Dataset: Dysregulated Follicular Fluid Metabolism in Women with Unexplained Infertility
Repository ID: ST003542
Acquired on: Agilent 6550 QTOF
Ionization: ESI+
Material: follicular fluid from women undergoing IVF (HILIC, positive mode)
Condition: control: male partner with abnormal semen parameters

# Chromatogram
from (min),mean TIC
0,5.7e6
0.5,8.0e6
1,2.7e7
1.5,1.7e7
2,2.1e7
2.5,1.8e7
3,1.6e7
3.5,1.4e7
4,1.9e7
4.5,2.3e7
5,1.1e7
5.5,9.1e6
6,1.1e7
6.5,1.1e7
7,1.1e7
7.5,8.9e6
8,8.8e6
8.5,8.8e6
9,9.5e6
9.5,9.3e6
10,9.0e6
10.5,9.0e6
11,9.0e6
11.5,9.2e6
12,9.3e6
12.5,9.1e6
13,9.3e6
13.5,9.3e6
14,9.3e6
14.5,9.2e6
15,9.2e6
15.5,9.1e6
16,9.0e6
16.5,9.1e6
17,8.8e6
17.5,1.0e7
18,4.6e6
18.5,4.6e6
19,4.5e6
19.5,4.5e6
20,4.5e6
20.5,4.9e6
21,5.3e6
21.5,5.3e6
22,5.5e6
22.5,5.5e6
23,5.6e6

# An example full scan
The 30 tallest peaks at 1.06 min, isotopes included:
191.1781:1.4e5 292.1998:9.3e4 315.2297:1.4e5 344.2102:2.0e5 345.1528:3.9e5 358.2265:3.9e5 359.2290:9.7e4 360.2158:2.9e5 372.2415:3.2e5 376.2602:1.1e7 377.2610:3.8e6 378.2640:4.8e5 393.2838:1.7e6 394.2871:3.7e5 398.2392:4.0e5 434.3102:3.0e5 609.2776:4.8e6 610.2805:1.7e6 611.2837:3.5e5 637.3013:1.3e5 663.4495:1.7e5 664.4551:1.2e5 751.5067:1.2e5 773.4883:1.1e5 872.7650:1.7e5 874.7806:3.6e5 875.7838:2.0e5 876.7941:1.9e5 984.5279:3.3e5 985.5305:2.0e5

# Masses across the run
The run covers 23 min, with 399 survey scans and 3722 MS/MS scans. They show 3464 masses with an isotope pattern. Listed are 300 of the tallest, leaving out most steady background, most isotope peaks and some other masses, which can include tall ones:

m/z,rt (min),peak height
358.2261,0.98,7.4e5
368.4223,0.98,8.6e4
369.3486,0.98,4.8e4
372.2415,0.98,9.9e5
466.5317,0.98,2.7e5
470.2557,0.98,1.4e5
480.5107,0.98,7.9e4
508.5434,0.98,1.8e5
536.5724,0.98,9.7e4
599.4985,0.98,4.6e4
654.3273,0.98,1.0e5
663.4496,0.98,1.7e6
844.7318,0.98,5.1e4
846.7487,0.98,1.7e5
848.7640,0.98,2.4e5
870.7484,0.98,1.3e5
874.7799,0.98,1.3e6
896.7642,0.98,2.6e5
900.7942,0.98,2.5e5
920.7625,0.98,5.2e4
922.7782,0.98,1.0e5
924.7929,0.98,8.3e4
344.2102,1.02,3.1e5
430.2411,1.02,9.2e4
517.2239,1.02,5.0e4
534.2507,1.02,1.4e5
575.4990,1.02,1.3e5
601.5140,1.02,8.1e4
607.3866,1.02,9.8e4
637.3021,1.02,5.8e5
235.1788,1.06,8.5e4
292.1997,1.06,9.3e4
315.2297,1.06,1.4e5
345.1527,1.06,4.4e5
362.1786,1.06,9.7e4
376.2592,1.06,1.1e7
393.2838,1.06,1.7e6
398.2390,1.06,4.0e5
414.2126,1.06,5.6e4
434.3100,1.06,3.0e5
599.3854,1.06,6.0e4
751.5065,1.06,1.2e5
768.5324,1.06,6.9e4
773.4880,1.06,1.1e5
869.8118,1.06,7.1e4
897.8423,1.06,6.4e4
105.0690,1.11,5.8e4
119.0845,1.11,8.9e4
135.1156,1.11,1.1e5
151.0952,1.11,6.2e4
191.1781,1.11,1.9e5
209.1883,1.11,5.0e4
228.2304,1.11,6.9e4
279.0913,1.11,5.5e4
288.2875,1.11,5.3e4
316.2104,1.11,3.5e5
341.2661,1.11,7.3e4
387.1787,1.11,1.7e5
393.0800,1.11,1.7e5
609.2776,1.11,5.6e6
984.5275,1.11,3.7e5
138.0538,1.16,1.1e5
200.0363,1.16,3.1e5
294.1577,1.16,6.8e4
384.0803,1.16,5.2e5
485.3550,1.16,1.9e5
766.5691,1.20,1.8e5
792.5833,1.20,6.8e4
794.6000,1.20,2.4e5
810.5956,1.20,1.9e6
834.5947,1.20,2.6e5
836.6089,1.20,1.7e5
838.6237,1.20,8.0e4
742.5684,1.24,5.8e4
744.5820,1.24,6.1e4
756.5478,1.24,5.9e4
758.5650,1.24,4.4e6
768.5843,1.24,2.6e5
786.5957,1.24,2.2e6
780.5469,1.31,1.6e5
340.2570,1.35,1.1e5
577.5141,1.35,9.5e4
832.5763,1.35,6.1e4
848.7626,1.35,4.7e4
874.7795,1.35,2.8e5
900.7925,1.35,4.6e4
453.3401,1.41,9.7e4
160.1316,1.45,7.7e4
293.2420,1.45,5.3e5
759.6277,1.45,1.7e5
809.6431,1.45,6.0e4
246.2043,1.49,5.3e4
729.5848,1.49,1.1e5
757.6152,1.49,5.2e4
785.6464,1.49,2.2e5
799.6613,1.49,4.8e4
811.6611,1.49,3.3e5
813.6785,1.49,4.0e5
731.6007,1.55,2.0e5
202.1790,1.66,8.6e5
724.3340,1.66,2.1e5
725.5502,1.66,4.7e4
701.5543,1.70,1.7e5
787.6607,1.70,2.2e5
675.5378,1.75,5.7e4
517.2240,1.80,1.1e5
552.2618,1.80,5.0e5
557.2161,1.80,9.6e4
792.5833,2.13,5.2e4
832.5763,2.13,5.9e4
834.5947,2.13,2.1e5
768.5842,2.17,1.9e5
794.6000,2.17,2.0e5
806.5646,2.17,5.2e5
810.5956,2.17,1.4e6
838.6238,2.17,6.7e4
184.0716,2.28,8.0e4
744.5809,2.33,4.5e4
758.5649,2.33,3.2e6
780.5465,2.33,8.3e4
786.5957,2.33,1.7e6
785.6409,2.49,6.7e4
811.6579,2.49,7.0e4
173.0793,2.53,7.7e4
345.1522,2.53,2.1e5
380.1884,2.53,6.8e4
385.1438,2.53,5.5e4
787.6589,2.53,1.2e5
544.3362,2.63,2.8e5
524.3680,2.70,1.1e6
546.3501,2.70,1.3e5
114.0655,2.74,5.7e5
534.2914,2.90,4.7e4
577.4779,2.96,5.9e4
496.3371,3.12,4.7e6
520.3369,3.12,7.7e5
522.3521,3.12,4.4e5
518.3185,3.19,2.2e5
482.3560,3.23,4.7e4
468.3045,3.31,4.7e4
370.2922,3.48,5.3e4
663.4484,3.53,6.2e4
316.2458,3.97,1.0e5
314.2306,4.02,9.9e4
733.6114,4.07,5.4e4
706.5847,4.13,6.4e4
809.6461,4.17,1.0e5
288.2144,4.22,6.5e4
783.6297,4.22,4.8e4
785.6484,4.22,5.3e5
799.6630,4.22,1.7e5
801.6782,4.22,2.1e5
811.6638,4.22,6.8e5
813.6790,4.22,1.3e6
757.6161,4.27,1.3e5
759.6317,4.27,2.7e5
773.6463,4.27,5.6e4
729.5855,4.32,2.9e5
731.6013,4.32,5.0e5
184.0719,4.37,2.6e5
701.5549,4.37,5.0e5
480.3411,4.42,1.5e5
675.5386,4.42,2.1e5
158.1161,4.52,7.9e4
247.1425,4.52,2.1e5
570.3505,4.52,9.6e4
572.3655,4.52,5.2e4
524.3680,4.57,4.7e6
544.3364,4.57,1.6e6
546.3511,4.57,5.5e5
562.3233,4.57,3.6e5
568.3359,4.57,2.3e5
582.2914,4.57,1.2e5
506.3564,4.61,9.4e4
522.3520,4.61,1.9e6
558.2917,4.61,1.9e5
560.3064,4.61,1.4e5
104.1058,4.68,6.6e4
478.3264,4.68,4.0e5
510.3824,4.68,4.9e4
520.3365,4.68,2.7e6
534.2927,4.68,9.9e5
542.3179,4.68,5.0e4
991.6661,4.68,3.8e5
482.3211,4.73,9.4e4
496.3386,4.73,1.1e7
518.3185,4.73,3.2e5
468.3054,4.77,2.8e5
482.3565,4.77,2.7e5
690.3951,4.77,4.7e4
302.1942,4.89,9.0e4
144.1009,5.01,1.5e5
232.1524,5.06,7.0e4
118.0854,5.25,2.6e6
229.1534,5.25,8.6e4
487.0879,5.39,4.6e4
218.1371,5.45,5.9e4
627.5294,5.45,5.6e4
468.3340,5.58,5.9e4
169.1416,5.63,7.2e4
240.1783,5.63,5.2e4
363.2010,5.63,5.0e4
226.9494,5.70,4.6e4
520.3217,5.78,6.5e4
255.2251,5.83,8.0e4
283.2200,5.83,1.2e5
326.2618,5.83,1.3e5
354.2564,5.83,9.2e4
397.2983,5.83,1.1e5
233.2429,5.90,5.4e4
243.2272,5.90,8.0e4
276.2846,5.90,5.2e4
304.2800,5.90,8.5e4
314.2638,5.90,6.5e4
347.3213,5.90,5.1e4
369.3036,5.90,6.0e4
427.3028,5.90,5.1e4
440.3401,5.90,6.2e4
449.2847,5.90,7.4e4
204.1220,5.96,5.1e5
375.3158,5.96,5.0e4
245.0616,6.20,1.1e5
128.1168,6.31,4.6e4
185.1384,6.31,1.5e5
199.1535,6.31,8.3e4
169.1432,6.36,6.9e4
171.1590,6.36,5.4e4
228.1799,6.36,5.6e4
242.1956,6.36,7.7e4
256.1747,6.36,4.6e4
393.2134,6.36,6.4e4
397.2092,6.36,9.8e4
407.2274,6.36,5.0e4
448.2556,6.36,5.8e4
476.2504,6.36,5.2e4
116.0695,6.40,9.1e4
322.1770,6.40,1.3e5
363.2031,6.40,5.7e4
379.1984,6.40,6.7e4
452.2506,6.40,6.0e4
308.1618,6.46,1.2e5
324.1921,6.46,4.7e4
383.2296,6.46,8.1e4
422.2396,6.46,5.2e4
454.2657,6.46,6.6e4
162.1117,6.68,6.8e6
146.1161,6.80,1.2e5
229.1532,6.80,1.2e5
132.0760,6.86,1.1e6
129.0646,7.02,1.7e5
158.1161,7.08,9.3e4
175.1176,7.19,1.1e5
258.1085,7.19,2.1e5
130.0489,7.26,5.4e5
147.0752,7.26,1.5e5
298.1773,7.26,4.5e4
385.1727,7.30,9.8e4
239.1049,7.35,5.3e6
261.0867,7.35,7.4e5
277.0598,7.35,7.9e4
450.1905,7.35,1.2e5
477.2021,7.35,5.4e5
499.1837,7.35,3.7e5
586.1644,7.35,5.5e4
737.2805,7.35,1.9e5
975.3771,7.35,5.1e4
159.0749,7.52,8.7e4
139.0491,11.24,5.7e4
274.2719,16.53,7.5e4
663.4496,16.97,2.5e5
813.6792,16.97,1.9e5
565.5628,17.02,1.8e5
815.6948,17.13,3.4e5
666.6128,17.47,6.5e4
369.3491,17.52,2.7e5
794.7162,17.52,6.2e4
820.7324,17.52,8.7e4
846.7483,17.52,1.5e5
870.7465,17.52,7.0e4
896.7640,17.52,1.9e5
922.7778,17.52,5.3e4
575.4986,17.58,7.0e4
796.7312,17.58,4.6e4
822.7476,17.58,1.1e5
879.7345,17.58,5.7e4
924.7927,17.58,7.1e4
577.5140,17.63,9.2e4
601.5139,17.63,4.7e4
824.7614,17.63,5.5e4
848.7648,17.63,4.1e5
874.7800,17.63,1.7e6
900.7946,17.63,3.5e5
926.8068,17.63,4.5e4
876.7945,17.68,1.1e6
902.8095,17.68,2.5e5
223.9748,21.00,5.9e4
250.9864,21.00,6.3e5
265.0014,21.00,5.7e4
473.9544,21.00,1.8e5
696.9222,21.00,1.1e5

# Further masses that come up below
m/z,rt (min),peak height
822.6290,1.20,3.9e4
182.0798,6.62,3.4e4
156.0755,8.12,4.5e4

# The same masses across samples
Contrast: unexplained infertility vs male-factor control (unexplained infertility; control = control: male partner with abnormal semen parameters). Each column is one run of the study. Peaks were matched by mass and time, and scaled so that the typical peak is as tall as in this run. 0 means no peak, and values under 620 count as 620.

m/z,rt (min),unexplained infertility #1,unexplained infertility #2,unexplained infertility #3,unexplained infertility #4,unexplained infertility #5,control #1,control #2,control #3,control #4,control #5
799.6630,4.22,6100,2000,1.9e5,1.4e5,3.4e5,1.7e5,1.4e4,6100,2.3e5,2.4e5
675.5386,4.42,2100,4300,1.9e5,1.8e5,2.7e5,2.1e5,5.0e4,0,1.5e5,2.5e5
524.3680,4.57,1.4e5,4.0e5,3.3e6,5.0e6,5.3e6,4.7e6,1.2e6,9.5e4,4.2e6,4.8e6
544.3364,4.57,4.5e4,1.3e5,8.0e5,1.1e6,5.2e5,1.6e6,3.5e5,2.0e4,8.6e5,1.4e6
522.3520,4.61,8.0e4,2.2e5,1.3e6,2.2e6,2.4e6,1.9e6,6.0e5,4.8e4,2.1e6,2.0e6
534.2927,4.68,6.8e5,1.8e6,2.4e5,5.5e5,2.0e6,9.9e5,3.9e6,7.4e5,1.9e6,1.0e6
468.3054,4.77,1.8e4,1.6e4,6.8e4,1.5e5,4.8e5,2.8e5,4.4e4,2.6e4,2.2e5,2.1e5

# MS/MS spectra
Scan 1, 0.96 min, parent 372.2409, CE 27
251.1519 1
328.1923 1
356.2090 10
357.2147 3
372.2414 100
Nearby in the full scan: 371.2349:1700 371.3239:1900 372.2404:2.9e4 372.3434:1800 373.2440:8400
Gentian violet cation, CN(C)c1ccc(C(=C2C=CC(=[N+](C)C)C=C2)c2ccc(N(C)C)cc2)cc1 or a close isomer (C25H30N3, [M]+).
Annotated peaks:
- 251.1519 = C17H19N2+
- 356.2090 = C24H26N3+
- 372.2414 = C25H30N3+ precursor
Structure candidates, most likely first:
- Gentian violet cation, CN(C)c1ccc(C(=C2C=CC(=[N+](C)C)C=C2)c2ccc(N(C)C)cc2)cc1 as [M]+ 0.44
- methylrosaniline, CN(C)c1ccc(C(O)(c2ccc(N(C)C)cc2)c2ccc(N(C)C)cc2)cc1 as [M+H-H2O]+ 0.04
- other 0.52

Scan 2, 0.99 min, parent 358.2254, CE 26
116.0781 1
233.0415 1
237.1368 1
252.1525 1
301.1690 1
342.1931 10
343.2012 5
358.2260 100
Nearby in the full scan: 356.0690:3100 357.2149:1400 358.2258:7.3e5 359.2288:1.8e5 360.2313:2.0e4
Tentatively CNc1ccc(C(=C2C=CC(=[N+](C)C)C=C2)c2ccc(N(C)C)cc2)cc1 or a related isomer (C24H28N3, [M]+).
Annotated peaks:
- 237.1368 = C16H17N2+
- 342.1931 = C23H24N3+
- 343.2012 = C23H25N3+•
- 358.2260 = C24H28N3+ precursor
Structure candidates for C24H28N3 [M]+, most likely first:
- CNc1ccc(C(=C2C=CC(=[N+](C)C)C=C2)c2ccc(N(C)C)cc2)cc1 0.35
- other 0.65

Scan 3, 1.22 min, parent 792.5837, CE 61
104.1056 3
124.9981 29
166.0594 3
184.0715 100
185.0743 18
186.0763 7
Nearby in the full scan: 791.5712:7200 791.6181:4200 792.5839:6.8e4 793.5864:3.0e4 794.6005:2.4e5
Lipid: PC O-38:6 (C46H82NO7P, [M+H]+).
Annotated peaks:
- 124.9981 = C2H6O4P+
- 184.0715 = C5H15NO4P+

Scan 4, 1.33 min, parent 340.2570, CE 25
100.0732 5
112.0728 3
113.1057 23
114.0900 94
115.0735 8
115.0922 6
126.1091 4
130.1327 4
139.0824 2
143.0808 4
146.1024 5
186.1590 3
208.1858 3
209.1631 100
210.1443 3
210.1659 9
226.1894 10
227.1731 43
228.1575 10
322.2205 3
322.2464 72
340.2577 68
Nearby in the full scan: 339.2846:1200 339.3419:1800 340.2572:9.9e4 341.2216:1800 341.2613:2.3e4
Tentatively O=C1CCCCCNC(=O)CCCCCNC(=O)CCCCCN1 or a related isomer (C18H33N3O3, [M+H]+).
Annotated peaks:
- 113.1057 = C6H13N2+
- 114.0900 = C6H12NO+
- 209.1631 = C12H21N2O+
- 226.1894 = C12H24N3O+
- 227.1731 = C12H23N2O2+
- 228.1575 = C12H22NO3+
- 322.2464 = C18H32N3O2+
- 340.2577 = C18H34N3O3+ precursor
Structure candidates for C18H33N3O3 [M+H]+, most likely first:
- O=C1CCCCCNC(=O)CCCCCNC(=O)CCCCCN1 0.42
- other 0.58

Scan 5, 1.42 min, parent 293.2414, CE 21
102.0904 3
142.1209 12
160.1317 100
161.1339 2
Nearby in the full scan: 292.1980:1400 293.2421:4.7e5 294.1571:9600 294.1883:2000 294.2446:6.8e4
Tentatively Edetol, CC(O)CN(CCN(CC(C)O)CC(C)O)CC(C)O (C14H32N2O4, [M+H]+). Class: Organonitrogen compounds.
Annotated peaks:
- 142.1209 = C8H16NO+
- 160.1317 = C8H18NO2+
Structure candidates for C14H32N2O4 [M+H]+, most likely first:
- Edetol, CC(O)CN(CCN(CC(C)O)CC(C)O)CC(C)O 0.53
- other 0.47

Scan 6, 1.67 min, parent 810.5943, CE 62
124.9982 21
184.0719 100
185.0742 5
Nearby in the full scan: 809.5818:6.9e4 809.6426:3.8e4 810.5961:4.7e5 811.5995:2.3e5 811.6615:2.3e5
PC 38:4, C46H84NO8P, [M+H]+; phosphatidylcholine by its class-specific fragments.
Annotated peaks:
- 124.9982 = C2H6O4P+
- 184.0719 = C5H15NO4P+

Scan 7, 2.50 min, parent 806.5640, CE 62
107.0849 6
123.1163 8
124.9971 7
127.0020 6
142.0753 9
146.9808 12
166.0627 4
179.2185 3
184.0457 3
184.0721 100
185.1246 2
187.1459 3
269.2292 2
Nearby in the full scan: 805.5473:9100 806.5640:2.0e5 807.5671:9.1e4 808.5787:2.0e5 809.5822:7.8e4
[M+H]+ of PC 38:6, C46H80NO8P.
Annotated peaks:
- 107.0849 = C8H11+
- 123.1163 = C9H15+
- 127.0020 = C5H3O4+
- 184.0721 = C5H15NO4P+

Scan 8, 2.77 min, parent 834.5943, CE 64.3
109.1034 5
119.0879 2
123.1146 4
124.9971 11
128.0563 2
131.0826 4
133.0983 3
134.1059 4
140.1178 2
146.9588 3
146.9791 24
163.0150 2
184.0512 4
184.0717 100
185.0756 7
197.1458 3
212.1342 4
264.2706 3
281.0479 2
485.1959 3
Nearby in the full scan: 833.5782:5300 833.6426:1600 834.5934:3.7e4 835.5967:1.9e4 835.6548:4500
[M+H]+ of PC 40:6, C48H84NO8P. A better scan would help confirm this.
Annotated peaks:
- 184.0717 = C5H15NO4P+

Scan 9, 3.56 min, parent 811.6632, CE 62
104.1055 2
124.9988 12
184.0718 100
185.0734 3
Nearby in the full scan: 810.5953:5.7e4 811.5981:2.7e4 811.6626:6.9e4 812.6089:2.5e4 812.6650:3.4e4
SM 42:3;O2, C47H91N2O6P, [M+H]+; sphingomyelin by its class-specific fragments. Only the total of carbons and double bonds is known.
Annotated peaks:
- 124.9988 = C2H6O4P+
- 184.0718 = C5H15NO4P+

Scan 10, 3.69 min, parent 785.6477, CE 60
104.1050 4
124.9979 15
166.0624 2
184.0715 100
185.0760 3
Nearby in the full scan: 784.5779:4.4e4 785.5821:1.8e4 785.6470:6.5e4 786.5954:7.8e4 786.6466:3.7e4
[M+H]+ of SM 40:2;O2, C45H89N2O6P (rule-based lipid annotation).
Annotated peaks:
- 184.0715 = C5H15NO4P+

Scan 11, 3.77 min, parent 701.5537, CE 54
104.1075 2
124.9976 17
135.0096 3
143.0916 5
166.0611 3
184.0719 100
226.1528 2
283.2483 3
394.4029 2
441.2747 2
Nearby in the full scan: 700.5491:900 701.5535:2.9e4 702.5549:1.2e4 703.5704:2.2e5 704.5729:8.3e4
sphingomyelin; SM 34:2;O2; C39H77N2O6P; [M+H]+. Only the total of carbons and double bonds is known.
Annotated peaks:
- 124.9976 = C4HN2O3+
- 184.0719 = C5H15NO4P+

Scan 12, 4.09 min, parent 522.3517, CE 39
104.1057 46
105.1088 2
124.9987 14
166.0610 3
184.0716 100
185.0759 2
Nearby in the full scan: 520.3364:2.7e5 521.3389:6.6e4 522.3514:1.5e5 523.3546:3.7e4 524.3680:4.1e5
[M+H]+ of LPC 18:1, C26H52NO7P (rule-based lipid annotation).
Annotated peaks:
- 104.1057 = C5H14NO+
- 124.9987 = C2H6O4P+
- 184.0716 = C5H15NO4P+

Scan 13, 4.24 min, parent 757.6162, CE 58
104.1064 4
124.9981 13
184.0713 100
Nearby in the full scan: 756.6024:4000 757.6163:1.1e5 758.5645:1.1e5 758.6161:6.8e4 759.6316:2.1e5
[M+H]+ of SM 38:2;O2, C43H85N2O6P (rule-based lipid annotation). Sum composition; the individual chains are not resolved.
Annotated peaks:
- 104.1064 = C5H14NO+
- 184.0713 = C5H15NO4P+

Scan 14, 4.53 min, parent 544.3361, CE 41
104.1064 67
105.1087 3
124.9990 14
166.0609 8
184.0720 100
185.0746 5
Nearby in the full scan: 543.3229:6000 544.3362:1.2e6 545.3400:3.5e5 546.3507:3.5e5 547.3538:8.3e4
Lipid: LPC 20:4 (C28H50NO7P, [M+H]+).
Annotated peaks:
- 104.1064 = C5H14NO+
- 124.9990 = C2H6O4P+
- 166.0609 = C5H13NO3P+
- 184.0720 = C5H15NO4P+

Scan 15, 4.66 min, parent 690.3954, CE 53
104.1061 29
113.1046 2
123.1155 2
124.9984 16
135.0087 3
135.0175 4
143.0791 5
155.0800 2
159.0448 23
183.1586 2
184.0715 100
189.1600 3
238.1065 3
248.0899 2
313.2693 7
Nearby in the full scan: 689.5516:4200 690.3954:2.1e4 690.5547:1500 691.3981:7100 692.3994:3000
Likely the lipid PC 26:4;O3 (C34H60NO11P, [M+H]+).
Annotated peaks:
- 104.1061 = C5H14NO+
- 124.9984 = C2H6O4P+
- 184.0715 = C5H15NO4P+

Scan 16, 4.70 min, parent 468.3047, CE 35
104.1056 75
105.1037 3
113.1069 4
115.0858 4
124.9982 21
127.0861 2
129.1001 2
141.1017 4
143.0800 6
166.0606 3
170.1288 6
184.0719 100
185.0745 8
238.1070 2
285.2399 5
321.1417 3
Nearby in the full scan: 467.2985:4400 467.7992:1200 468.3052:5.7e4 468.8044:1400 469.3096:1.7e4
lysophosphatidylcholine; LPC 14:0; C22H46NO7P; [M+H]+.
Annotated peaks:
- 104.1056 = C5H14NO+
- 124.9982 = C2H6O4P+
- 184.0719 = C5H15NO4P+
- 285.2399 = C17H33O3+

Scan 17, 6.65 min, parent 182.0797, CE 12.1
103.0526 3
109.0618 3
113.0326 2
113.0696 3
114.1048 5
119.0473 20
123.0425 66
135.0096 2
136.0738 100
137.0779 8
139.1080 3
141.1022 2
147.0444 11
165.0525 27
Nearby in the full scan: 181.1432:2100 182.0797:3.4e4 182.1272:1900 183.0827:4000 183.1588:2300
[M+H]+ of C9H11NO3, probably Tyrosine, NC(Cc1ccc(O)cc1)C(=O)O. A better scan would help confirm this.
Annotated peaks:
- 119.0473 = C8H7O+
- 123.0425 = C7H7O2+
- 136.0738 = C8H10NO+ tyrosine immonium
- 165.0525 = C9H9O3+
Structure candidates for C9H11NO3 [M+H]+, most likely first:
- Tyrosine, NC(Cc1ccc(O)cc1)C(=O)O 0.88
- other 0.12

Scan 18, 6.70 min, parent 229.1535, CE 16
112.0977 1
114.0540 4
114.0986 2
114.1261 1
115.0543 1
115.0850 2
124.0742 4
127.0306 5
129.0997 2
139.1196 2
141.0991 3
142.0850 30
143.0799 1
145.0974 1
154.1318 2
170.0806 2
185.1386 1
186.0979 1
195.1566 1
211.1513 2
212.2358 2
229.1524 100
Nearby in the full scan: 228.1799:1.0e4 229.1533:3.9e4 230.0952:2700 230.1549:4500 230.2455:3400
Tentatively Tmap, CC(C(=O)N1CCCC1C(=O)[O-])[N+](C)(C)C (C11H20N2O3, [M+H]+). A better scan would help confirm this.
Annotated peaks:
- 114.0540 = C5H8NO2+
- 114.1261 = C7H16N+
- 115.0850 = C5H11N2O+
- 124.0742 = C7H10NO+
- 142.0850 = C7H12NO2+
- 170.0806 = C8H12NO3+
- 229.1524 = C11H21N2O3+ precursor
Structure candidates for C11H20N2O3 [M+H]+, most likely first:
- Tmap, CC(C(=O)N1CCCC1C(=O)[O-])[N+](C)(C)C 0.67
- other 0.33

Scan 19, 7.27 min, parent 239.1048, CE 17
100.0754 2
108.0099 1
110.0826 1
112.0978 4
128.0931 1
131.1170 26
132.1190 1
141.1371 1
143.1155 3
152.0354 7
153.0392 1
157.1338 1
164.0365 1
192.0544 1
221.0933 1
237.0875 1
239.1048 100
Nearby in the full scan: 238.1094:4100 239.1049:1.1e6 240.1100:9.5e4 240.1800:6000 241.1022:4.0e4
Likely 4-(2-Hydroxyethyl)-1-piperazineethanesulfonic acid, O=S(=O)(O)CCN1CCN(CCO)CC1 or a close isomer (C8H18N2O4S, [M+H]+). Class: Diazinanes.
Annotated peaks:
- 100.0754 = C5H10NO+
- 131.1170 = C6H15N2O+
- 152.0354 = C4H10NO3S+
- 221.0933 = C8H17N2O3S+
- 239.1048 = C8H19N2O4S+ precursor
Structure candidates for C8H18N2O4S [M+H]+, most likely first:
- 4-(2-Hydroxyethyl)-1-piperazineethanesulfonic acid, O=S(=O)(O)CCN1CCN(CCO)CC1 0.43
- other 0.57

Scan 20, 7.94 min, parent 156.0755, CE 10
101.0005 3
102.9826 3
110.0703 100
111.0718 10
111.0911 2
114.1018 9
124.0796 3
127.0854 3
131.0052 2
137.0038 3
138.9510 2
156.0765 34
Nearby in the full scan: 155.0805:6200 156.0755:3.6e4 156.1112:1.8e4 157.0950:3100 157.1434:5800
[M+H]+ of C6H9N3O2, probably histidine, NC(Cc1c[nH]cn1)C(=O)O. A better scan would help confirm this.
Annotated peaks:
- 110.0703 = C5H8N3+ histidine immonium
- 156.0765 = C6H10N3O2+ precursor
Structure candidates for C6H9N3O2 [M+H]+, most likely first:
- histidine, NC(Cc1c[nH]cn1)C(=O)O 0.88
- other 0.12

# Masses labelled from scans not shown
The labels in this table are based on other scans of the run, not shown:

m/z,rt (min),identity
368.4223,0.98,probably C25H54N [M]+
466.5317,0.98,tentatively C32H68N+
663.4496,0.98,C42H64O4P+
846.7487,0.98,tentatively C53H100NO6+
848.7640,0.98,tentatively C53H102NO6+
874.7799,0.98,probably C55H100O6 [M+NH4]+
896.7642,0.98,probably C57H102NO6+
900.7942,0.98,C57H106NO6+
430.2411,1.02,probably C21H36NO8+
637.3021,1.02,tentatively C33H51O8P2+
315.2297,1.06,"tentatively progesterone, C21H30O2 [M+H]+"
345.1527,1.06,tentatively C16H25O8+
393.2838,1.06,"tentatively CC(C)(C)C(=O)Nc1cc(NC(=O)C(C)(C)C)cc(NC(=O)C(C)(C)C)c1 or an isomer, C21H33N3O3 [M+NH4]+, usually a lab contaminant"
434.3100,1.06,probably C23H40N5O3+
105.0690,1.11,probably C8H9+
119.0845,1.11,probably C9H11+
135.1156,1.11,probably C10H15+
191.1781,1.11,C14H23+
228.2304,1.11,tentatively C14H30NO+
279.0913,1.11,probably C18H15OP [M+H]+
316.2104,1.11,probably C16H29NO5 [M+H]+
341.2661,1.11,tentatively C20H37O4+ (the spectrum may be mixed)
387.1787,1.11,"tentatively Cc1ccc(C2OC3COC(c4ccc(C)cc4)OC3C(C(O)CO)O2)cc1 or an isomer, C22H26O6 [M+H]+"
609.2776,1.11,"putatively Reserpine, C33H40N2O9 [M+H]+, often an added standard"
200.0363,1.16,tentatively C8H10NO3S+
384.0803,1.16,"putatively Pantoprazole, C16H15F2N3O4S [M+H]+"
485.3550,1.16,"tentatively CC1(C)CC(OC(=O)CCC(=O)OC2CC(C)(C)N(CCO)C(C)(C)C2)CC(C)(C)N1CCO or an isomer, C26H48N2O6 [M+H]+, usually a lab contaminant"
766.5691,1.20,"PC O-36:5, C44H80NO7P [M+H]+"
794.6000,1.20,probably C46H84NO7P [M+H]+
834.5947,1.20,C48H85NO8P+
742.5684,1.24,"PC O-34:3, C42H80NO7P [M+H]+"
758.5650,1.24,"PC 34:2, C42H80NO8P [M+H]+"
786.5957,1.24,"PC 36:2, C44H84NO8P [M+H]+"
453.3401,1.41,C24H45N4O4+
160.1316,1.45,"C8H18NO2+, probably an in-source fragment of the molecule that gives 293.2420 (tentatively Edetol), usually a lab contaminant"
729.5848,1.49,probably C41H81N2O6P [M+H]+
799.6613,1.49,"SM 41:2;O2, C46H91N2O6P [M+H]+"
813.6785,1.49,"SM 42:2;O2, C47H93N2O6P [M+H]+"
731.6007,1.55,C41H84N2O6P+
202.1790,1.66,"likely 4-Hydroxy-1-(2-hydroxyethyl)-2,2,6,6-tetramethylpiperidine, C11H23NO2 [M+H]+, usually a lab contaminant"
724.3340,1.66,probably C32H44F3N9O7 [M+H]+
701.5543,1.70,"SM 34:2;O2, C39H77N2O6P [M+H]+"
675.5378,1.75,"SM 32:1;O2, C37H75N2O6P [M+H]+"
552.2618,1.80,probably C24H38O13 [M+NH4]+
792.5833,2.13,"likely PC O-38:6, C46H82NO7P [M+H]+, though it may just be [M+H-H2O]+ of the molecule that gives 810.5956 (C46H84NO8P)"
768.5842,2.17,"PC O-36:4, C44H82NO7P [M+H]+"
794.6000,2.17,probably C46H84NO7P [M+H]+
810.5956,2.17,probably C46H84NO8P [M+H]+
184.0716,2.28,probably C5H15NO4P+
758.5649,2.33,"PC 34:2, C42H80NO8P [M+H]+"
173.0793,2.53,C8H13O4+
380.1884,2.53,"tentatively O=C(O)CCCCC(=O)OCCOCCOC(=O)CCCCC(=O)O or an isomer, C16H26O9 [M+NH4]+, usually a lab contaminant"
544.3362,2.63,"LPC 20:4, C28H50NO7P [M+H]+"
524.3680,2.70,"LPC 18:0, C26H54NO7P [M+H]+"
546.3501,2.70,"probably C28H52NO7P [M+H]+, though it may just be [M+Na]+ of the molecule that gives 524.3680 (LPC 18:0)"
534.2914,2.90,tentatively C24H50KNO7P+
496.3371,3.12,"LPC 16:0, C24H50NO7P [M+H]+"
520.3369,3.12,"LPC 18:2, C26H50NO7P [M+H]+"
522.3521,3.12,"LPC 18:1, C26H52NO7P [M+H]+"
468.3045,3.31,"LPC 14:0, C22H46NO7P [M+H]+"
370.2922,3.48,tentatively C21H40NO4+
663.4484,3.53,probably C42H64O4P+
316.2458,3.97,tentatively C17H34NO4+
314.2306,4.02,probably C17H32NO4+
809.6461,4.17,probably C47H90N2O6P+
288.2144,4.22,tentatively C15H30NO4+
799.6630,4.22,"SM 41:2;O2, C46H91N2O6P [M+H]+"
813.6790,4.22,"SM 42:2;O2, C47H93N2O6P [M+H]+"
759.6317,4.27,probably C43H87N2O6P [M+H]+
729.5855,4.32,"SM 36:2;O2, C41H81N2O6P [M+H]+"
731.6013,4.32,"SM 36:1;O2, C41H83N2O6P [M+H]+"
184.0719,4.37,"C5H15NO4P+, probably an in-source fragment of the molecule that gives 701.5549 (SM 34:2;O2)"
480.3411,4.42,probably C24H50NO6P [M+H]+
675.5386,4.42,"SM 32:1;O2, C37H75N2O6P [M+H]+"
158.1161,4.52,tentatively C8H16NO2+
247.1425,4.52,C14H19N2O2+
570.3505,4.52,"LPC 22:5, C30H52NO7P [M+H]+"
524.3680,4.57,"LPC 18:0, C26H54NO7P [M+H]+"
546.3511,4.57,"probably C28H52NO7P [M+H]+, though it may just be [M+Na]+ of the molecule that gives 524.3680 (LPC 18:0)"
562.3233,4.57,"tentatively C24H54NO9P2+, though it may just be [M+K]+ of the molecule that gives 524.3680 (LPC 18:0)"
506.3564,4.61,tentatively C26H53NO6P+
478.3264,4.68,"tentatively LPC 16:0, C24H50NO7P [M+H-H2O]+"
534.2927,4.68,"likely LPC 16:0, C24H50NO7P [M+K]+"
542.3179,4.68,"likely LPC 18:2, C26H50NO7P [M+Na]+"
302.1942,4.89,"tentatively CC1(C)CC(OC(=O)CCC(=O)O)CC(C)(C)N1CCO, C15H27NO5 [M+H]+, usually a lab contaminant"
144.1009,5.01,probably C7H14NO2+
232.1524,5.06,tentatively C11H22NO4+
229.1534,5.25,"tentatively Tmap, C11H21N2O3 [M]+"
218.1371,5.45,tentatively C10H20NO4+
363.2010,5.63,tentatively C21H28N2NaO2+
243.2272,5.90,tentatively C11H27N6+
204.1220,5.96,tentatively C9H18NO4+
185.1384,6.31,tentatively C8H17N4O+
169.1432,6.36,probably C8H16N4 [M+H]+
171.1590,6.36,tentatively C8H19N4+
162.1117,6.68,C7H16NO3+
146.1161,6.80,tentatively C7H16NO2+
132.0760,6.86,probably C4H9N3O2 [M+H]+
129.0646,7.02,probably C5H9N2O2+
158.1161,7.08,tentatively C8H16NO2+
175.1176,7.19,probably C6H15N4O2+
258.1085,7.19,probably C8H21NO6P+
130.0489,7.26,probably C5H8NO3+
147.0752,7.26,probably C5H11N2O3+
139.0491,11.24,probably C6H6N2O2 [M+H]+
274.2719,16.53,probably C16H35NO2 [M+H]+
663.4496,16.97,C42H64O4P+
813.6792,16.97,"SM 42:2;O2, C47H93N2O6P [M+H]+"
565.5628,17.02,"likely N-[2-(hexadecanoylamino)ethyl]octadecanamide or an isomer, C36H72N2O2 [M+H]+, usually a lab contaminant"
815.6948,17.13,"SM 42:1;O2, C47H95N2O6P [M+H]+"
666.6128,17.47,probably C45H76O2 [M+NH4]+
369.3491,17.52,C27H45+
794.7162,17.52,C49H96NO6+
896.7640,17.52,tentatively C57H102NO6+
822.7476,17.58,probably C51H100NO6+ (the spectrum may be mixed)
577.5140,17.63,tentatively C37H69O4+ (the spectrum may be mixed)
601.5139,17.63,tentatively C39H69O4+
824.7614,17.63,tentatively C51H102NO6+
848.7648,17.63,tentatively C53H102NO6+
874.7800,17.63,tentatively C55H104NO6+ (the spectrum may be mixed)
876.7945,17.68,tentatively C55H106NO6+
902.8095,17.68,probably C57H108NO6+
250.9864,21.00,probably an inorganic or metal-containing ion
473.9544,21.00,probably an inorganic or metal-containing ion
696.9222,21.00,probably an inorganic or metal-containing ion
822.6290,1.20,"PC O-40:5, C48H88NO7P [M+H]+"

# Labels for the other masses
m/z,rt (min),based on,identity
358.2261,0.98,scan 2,"tentatively CNc1ccc(C(=C2C=CC(=[N+](C)C)C=C2)c2ccc(N(C)C)cc2)cc1 or an isomer, C24H28N3 [M]+, usually a lab contaminant"
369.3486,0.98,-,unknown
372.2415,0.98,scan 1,"Gentian violet cation or an isomer, C25H30N3 [M]+, usually a lab contaminant"
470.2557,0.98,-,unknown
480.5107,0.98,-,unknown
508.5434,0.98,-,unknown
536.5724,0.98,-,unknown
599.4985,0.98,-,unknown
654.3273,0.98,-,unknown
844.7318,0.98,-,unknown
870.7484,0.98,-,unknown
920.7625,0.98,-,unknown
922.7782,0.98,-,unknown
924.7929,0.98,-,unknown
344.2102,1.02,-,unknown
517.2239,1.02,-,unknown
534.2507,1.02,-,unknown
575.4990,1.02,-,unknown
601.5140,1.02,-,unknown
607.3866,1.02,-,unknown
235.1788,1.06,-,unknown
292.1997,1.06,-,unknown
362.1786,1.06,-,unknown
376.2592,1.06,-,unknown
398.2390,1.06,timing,"probably [M+Na]+ of the molecule that gives 393.2838 (C21H33N3O3), usually a lab contaminant"
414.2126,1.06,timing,"probably [M+K]+ of the molecule that gives 393.2838 (C21H33N3O3), usually a lab contaminant"
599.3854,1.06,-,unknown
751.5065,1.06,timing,"probably [2M+H]+ of the molecule that gives 393.2838 (C21H33N3O3), usually a lab contaminant"
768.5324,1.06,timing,"probably [2M+NH4]+ of the molecule that gives 393.2838 (C21H33N3O3), usually a lab contaminant"
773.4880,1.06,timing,"probably [2M+Na]+ of the molecule that gives 393.2838 (C21H33N3O3), usually a lab contaminant"
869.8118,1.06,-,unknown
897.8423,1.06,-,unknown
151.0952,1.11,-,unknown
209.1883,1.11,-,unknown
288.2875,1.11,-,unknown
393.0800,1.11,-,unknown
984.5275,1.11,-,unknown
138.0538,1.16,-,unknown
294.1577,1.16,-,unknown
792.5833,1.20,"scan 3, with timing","PC O-38:6, C46H82NO7P [M+H]+, though it may just be [M+H-H2O]+ of the molecule that gives 810.5956 (PC 38:4)"
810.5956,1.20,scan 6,"PC 38:4, C46H84NO8P [M+H]+"
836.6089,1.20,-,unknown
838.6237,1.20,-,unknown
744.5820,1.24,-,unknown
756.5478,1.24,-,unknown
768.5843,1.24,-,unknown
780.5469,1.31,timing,probably [M+Na]+ of the molecule that gives 758.5650 (PC 34:2)
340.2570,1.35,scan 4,"tentatively O=C1CCCCCNC(=O)CCCCCNC(=O)CCCCCN1 or an isomer, C18H33N3O3 [M+H]+, usually a lab contaminant"
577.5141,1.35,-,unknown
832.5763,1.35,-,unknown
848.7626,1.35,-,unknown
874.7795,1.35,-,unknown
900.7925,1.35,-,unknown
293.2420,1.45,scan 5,"tentatively Edetol, C14H32N2O4 [M+H]+, usually a lab contaminant"
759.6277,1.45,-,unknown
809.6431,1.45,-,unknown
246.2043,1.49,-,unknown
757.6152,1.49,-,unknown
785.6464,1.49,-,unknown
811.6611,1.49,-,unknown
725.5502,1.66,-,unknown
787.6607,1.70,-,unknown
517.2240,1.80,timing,probably [M+H-H2O]+ of the molecule that gives 552.2618 (C24H38O13)
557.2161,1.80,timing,probably [M+Na]+ of the molecule that gives 552.2618 (C24H38O13)
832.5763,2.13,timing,probably [M+Na]+ of the molecule that gives 810.5956 (C46H84NO8P)
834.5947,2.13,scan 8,"likely PC 40:6, C48H84NO8P [M+H]+"
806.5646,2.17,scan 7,"PC 38:6, C46H80NO8P [M+H]+"
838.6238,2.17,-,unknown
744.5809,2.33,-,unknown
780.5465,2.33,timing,probably [M+Na]+ of the molecule that gives 758.5649 (PC 34:2)
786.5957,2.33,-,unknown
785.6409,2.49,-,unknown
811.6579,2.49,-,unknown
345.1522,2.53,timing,"probably [M+H-H2O]+ of the molecule that gives 380.1884 (tentatively O=C(O)CCCCC(=O)OCCOCCOC(=O)CCCCC(=O)O or an isomer), usually a lab contaminant"
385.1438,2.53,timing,"probably [M+Na]+ of the molecule that gives 380.1884 (tentatively O=C(O)CCCCC(=O)OCCOCCOC(=O)CCCCC(=O)O or an isomer), usually a lab contaminant"
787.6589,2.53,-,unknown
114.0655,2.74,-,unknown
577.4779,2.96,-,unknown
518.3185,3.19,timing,probably [M+Na]+ of the molecule that gives 496.3371 (LPC 16:0)
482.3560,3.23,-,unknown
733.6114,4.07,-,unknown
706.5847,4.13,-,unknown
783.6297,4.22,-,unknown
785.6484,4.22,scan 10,"SM 40:2;O2, C45H89N2O6P [M+H]+"
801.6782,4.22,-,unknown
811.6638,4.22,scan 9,"SM 42:3;O2, C47H91N2O6P [M+H]+"
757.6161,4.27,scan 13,"SM 38:2;O2, C43H85N2O6P [M+H]+"
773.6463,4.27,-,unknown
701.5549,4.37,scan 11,"SM 34:2;O2, C39H77N2O6P [M+H]+"
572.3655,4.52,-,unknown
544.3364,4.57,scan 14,"LPC 20:4, C28H50NO7P [M+H]+"
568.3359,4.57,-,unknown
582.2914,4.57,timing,probably [M+K]+ of the molecule that gives 544.3364 (LPC 20:4)
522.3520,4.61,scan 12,"LPC 18:1, C26H52NO7P [M+H]+"
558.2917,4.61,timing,probably [M+K]+ of the molecule that gives 542.3179 (likely LPC 18:2)
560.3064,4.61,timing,probably [M+K]+ of the molecule that gives 522.3520 (LPC 18:1)
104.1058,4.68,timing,probably an in-source fragment of the molecule that gives 522.3520 (LPC 18:1)
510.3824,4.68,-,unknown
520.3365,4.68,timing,probably [M+H]+ of the molecule that gives 542.3179 (likely LPC 18:2)
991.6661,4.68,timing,probably [2M+H]+ of the molecule that gives 534.2927 (likely LPC 16:0)
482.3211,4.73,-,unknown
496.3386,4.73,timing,probably [M+H]+ of the molecule that gives 534.2927 (likely LPC 16:0)
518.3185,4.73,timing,probably [M+Na]+ of the molecule that gives 534.2927 (likely LPC 16:0)
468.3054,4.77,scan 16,"LPC 14:0, C22H46NO7P [M+H]+"
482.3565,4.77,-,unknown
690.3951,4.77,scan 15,"likely PC 26:4;O3, C34H60NO11P [M+H]+"
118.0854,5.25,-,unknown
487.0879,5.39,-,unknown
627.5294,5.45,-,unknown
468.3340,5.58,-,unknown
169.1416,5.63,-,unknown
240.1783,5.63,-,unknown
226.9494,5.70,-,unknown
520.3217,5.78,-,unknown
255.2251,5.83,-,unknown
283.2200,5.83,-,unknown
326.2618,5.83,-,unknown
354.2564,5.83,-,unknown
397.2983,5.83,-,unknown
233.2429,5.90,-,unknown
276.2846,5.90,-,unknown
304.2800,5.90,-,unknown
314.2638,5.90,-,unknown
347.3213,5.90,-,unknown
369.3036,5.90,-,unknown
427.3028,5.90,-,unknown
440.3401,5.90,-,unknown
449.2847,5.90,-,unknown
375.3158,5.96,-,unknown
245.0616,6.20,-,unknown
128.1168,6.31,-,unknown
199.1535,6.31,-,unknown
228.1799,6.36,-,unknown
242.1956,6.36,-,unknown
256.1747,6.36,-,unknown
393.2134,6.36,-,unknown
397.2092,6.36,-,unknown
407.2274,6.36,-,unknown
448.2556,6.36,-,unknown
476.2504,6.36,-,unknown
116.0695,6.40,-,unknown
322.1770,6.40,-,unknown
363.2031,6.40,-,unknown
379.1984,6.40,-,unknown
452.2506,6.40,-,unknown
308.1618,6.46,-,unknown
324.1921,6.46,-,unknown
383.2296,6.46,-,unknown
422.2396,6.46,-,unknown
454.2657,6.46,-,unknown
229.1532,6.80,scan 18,"tentatively Tmap, C11H20N2O3 [M+H]+"
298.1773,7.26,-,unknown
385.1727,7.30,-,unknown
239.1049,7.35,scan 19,"likely 4-(2-Hydroxyethyl)-1-piperazineethanesulfonic acid or an isomer, C8H18N2O4S [M+H]+, usually a lab contaminant"
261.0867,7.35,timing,"probably [M+Na]+ of the molecule that gives 239.1049 (C8H18N2O4S), usually a lab contaminant"
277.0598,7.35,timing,"probably [M+K]+ of the molecule that gives 239.1049 (C8H18N2O4S), usually a lab contaminant"
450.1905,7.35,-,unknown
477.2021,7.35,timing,"probably [2M+H]+ of the molecule that gives 239.1049 (C8H18N2O4S), usually a lab contaminant"
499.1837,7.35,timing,"probably [2M+Na]+ of the molecule that gives 239.1049 (C8H18N2O4S), usually a lab contaminant"
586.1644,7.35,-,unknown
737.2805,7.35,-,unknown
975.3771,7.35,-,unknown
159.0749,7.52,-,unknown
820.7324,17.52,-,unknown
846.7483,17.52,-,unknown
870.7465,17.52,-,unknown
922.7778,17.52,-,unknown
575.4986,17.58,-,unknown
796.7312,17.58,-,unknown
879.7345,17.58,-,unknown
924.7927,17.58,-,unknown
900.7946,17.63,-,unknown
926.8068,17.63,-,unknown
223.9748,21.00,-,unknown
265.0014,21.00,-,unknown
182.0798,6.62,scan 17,"likely Tyrosine, C9H11NO3 [M+H]+"
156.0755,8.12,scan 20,"likely histidine, C6H9N3O2 [M+H]+"

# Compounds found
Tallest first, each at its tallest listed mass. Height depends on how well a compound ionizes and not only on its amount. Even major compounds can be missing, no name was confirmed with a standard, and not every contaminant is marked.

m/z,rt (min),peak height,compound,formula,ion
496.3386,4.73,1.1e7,likely LPC 16:0,C24H50NO7P,probably [M+H]+
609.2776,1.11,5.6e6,"putatively Reserpine, often an added standard",C33H40N2O9,[M+H]+
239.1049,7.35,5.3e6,"likely 4-(2-Hydroxyethyl)-1-piperazineethanesulfonic acid or an isomer, usually a lab contaminant",C8H18N2O4S,[M+H]+
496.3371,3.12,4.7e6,LPC 16:0,C24H50NO7P,[M+H]+
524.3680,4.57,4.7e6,LPC 18:0,C26H54NO7P,[M+H]+
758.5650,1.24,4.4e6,PC 34:2,C42H80NO8P,[M+H]+
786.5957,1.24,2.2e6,PC 36:2,C44H84NO8P,[M+H]+
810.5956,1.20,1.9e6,PC 38:4,C46H84NO8P,[M+H]+
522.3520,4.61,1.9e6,LPC 18:1,C26H52NO7P,[M+H]+
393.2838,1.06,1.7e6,"tentatively CC(C)(C)C(=O)Nc1cc(NC(=O)C(C)(C)C)cc(NC(=O)C(C)(C)C)c1 or an isomer, usually a lab contaminant",C21H33N3O3,[M+NH4]+
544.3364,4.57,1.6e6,LPC 20:4,C28H50NO7P,[M+H]+
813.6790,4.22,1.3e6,SM 42:2;O2,C47H93N2O6P,[M+H]+
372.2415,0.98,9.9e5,"Gentian violet cation or an isomer, usually a lab contaminant",C25H30N3,[M]+
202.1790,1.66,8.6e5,"likely 4-Hydroxy-1-(2-hydroxyethyl)-2,2,6,6-tetramethylpiperidine, usually a lab contaminant",C11H23NO2,[M+H]+
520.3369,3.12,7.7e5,LPC 18:2,C26H50NO7P,[M+H]+
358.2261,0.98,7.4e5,"tentatively CNc1ccc(C(=C2C=CC(=[N+](C)C)C=C2)c2ccc(N(C)C)cc2)cc1 or an isomer, usually a lab contaminant",C24H28N3,[M]+
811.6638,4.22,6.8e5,SM 42:3;O2,C47H91N2O6P,[M+H]+
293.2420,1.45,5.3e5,"tentatively Edetol, usually a lab contaminant",C14H32N2O4,[M+H]+
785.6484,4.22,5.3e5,SM 40:2;O2,C45H89N2O6P,[M+H]+
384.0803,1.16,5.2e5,putatively Pantoprazole,C16H15F2N3O4S,[M+H]+
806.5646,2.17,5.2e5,PC 38:6,C46H80NO8P,[M+H]+
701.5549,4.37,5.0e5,SM 34:2;O2,C39H77N2O6P,[M+H]+
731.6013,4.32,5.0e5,SM 36:1;O2,C41H83N2O6P,[M+H]+
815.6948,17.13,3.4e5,SM 42:1;O2,C47H95N2O6P,[M+H]+
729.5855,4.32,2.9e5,SM 36:2;O2,C41H81N2O6P,[M+H]+
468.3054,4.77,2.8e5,LPC 14:0,C22H46NO7P,[M+H]+
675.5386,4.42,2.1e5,SM 32:1;O2,C37H75N2O6P,[M+H]+
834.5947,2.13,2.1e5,likely PC 40:6,C48H84NO8P,[M+H]+
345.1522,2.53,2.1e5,"tentatively O=C(O)CCCCC(=O)OCCOCCOC(=O)CCCCC(=O)O or an isomer, usually a lab contaminant",C16H26O9,probably [M+H-H2O]+
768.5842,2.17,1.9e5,PC O-36:4,C44H82NO7P,[M+H]+
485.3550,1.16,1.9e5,"tentatively CC1(C)CC(OC(=O)CCC(=O)OC2CC(C)(C)N(CCO)C(C)(C)C2)CC(C)(C)N1CCO or an isomer, usually a lab contaminant",C26H48N2O6,[M+H]+
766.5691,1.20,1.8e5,PC O-36:5,C44H80NO7P,[M+H]+
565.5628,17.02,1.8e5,"likely N-[2-(hexadecanoylamino)ethyl]octadecanamide or an isomer, usually a lab contaminant",C36H72N2O2,[M+H]+
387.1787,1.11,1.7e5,tentatively Cc1ccc(C2OC3COC(c4ccc(C)cc4)OC3C(C(O)CO)O2)cc1 or an isomer,C22H26O6,[M+H]+
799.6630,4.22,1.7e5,SM 41:2;O2,C46H91N2O6P,[M+H]+
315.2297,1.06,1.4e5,tentatively progesterone,C21H30O2,[M+H]+
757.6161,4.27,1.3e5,SM 38:2;O2,C43H85N2O6P,[M+H]+
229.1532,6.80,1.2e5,tentatively Tmap,C11H20N2O3,[M+H]+
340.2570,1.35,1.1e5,"tentatively O=C1CCCCCNC(=O)CCCCCNC(=O)CCCCCN1 or an isomer, usually a lab contaminant",C18H33N3O3,[M+H]+
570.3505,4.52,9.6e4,LPC 22:5,C30H52NO7P,[M+H]+
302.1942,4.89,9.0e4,"tentatively CC1(C)CC(OC(=O)CCC(=O)O)CC(C)(C)N1CCO, usually a lab contaminant",C15H27NO5,[M+H]+
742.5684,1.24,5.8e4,PC O-34:3,C42H80NO7P,[M+H]+
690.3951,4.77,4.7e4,likely PC 26:4;O3,C34H60NO11P,[M+H]+
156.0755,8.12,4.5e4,likely histidine,C6H9N3O2,[M+H]+
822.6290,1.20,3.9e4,PC O-40:5,C48H88NO7P,[M+H]+
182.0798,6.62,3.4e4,likely Tyrosine,C9H11NO3,[M+H]+

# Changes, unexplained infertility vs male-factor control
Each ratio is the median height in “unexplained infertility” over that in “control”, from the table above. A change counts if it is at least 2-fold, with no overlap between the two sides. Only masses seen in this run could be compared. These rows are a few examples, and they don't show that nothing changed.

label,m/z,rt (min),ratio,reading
"SM 32:1;O2, C37H75N2O6P [M+H]+",675.5386,4.42,1.2,no clear change
"SM 41:2;O2, C46H91N2O6P [M+H]+",799.6630,4.22,0.82,no clear change
"LPC 18:0, C26H54NO7P [M+H]+",524.3680,4.57,0.79,no clear change
"LPC 18:1, C26H52NO7P [M+H]+",522.3520,4.61,0.68,no clear change
"likely LPC 16:0, C24H50NO7P [M+K]+",534.2927,4.68,0.68,no clear change
"LPC 20:4, C28H50NO7P [M+H]+",544.3364,4.57,0.6,no clear change
"LPC 14:0, C22H46NO7P [M+H]+",468.3054,4.77,0.32,no clear change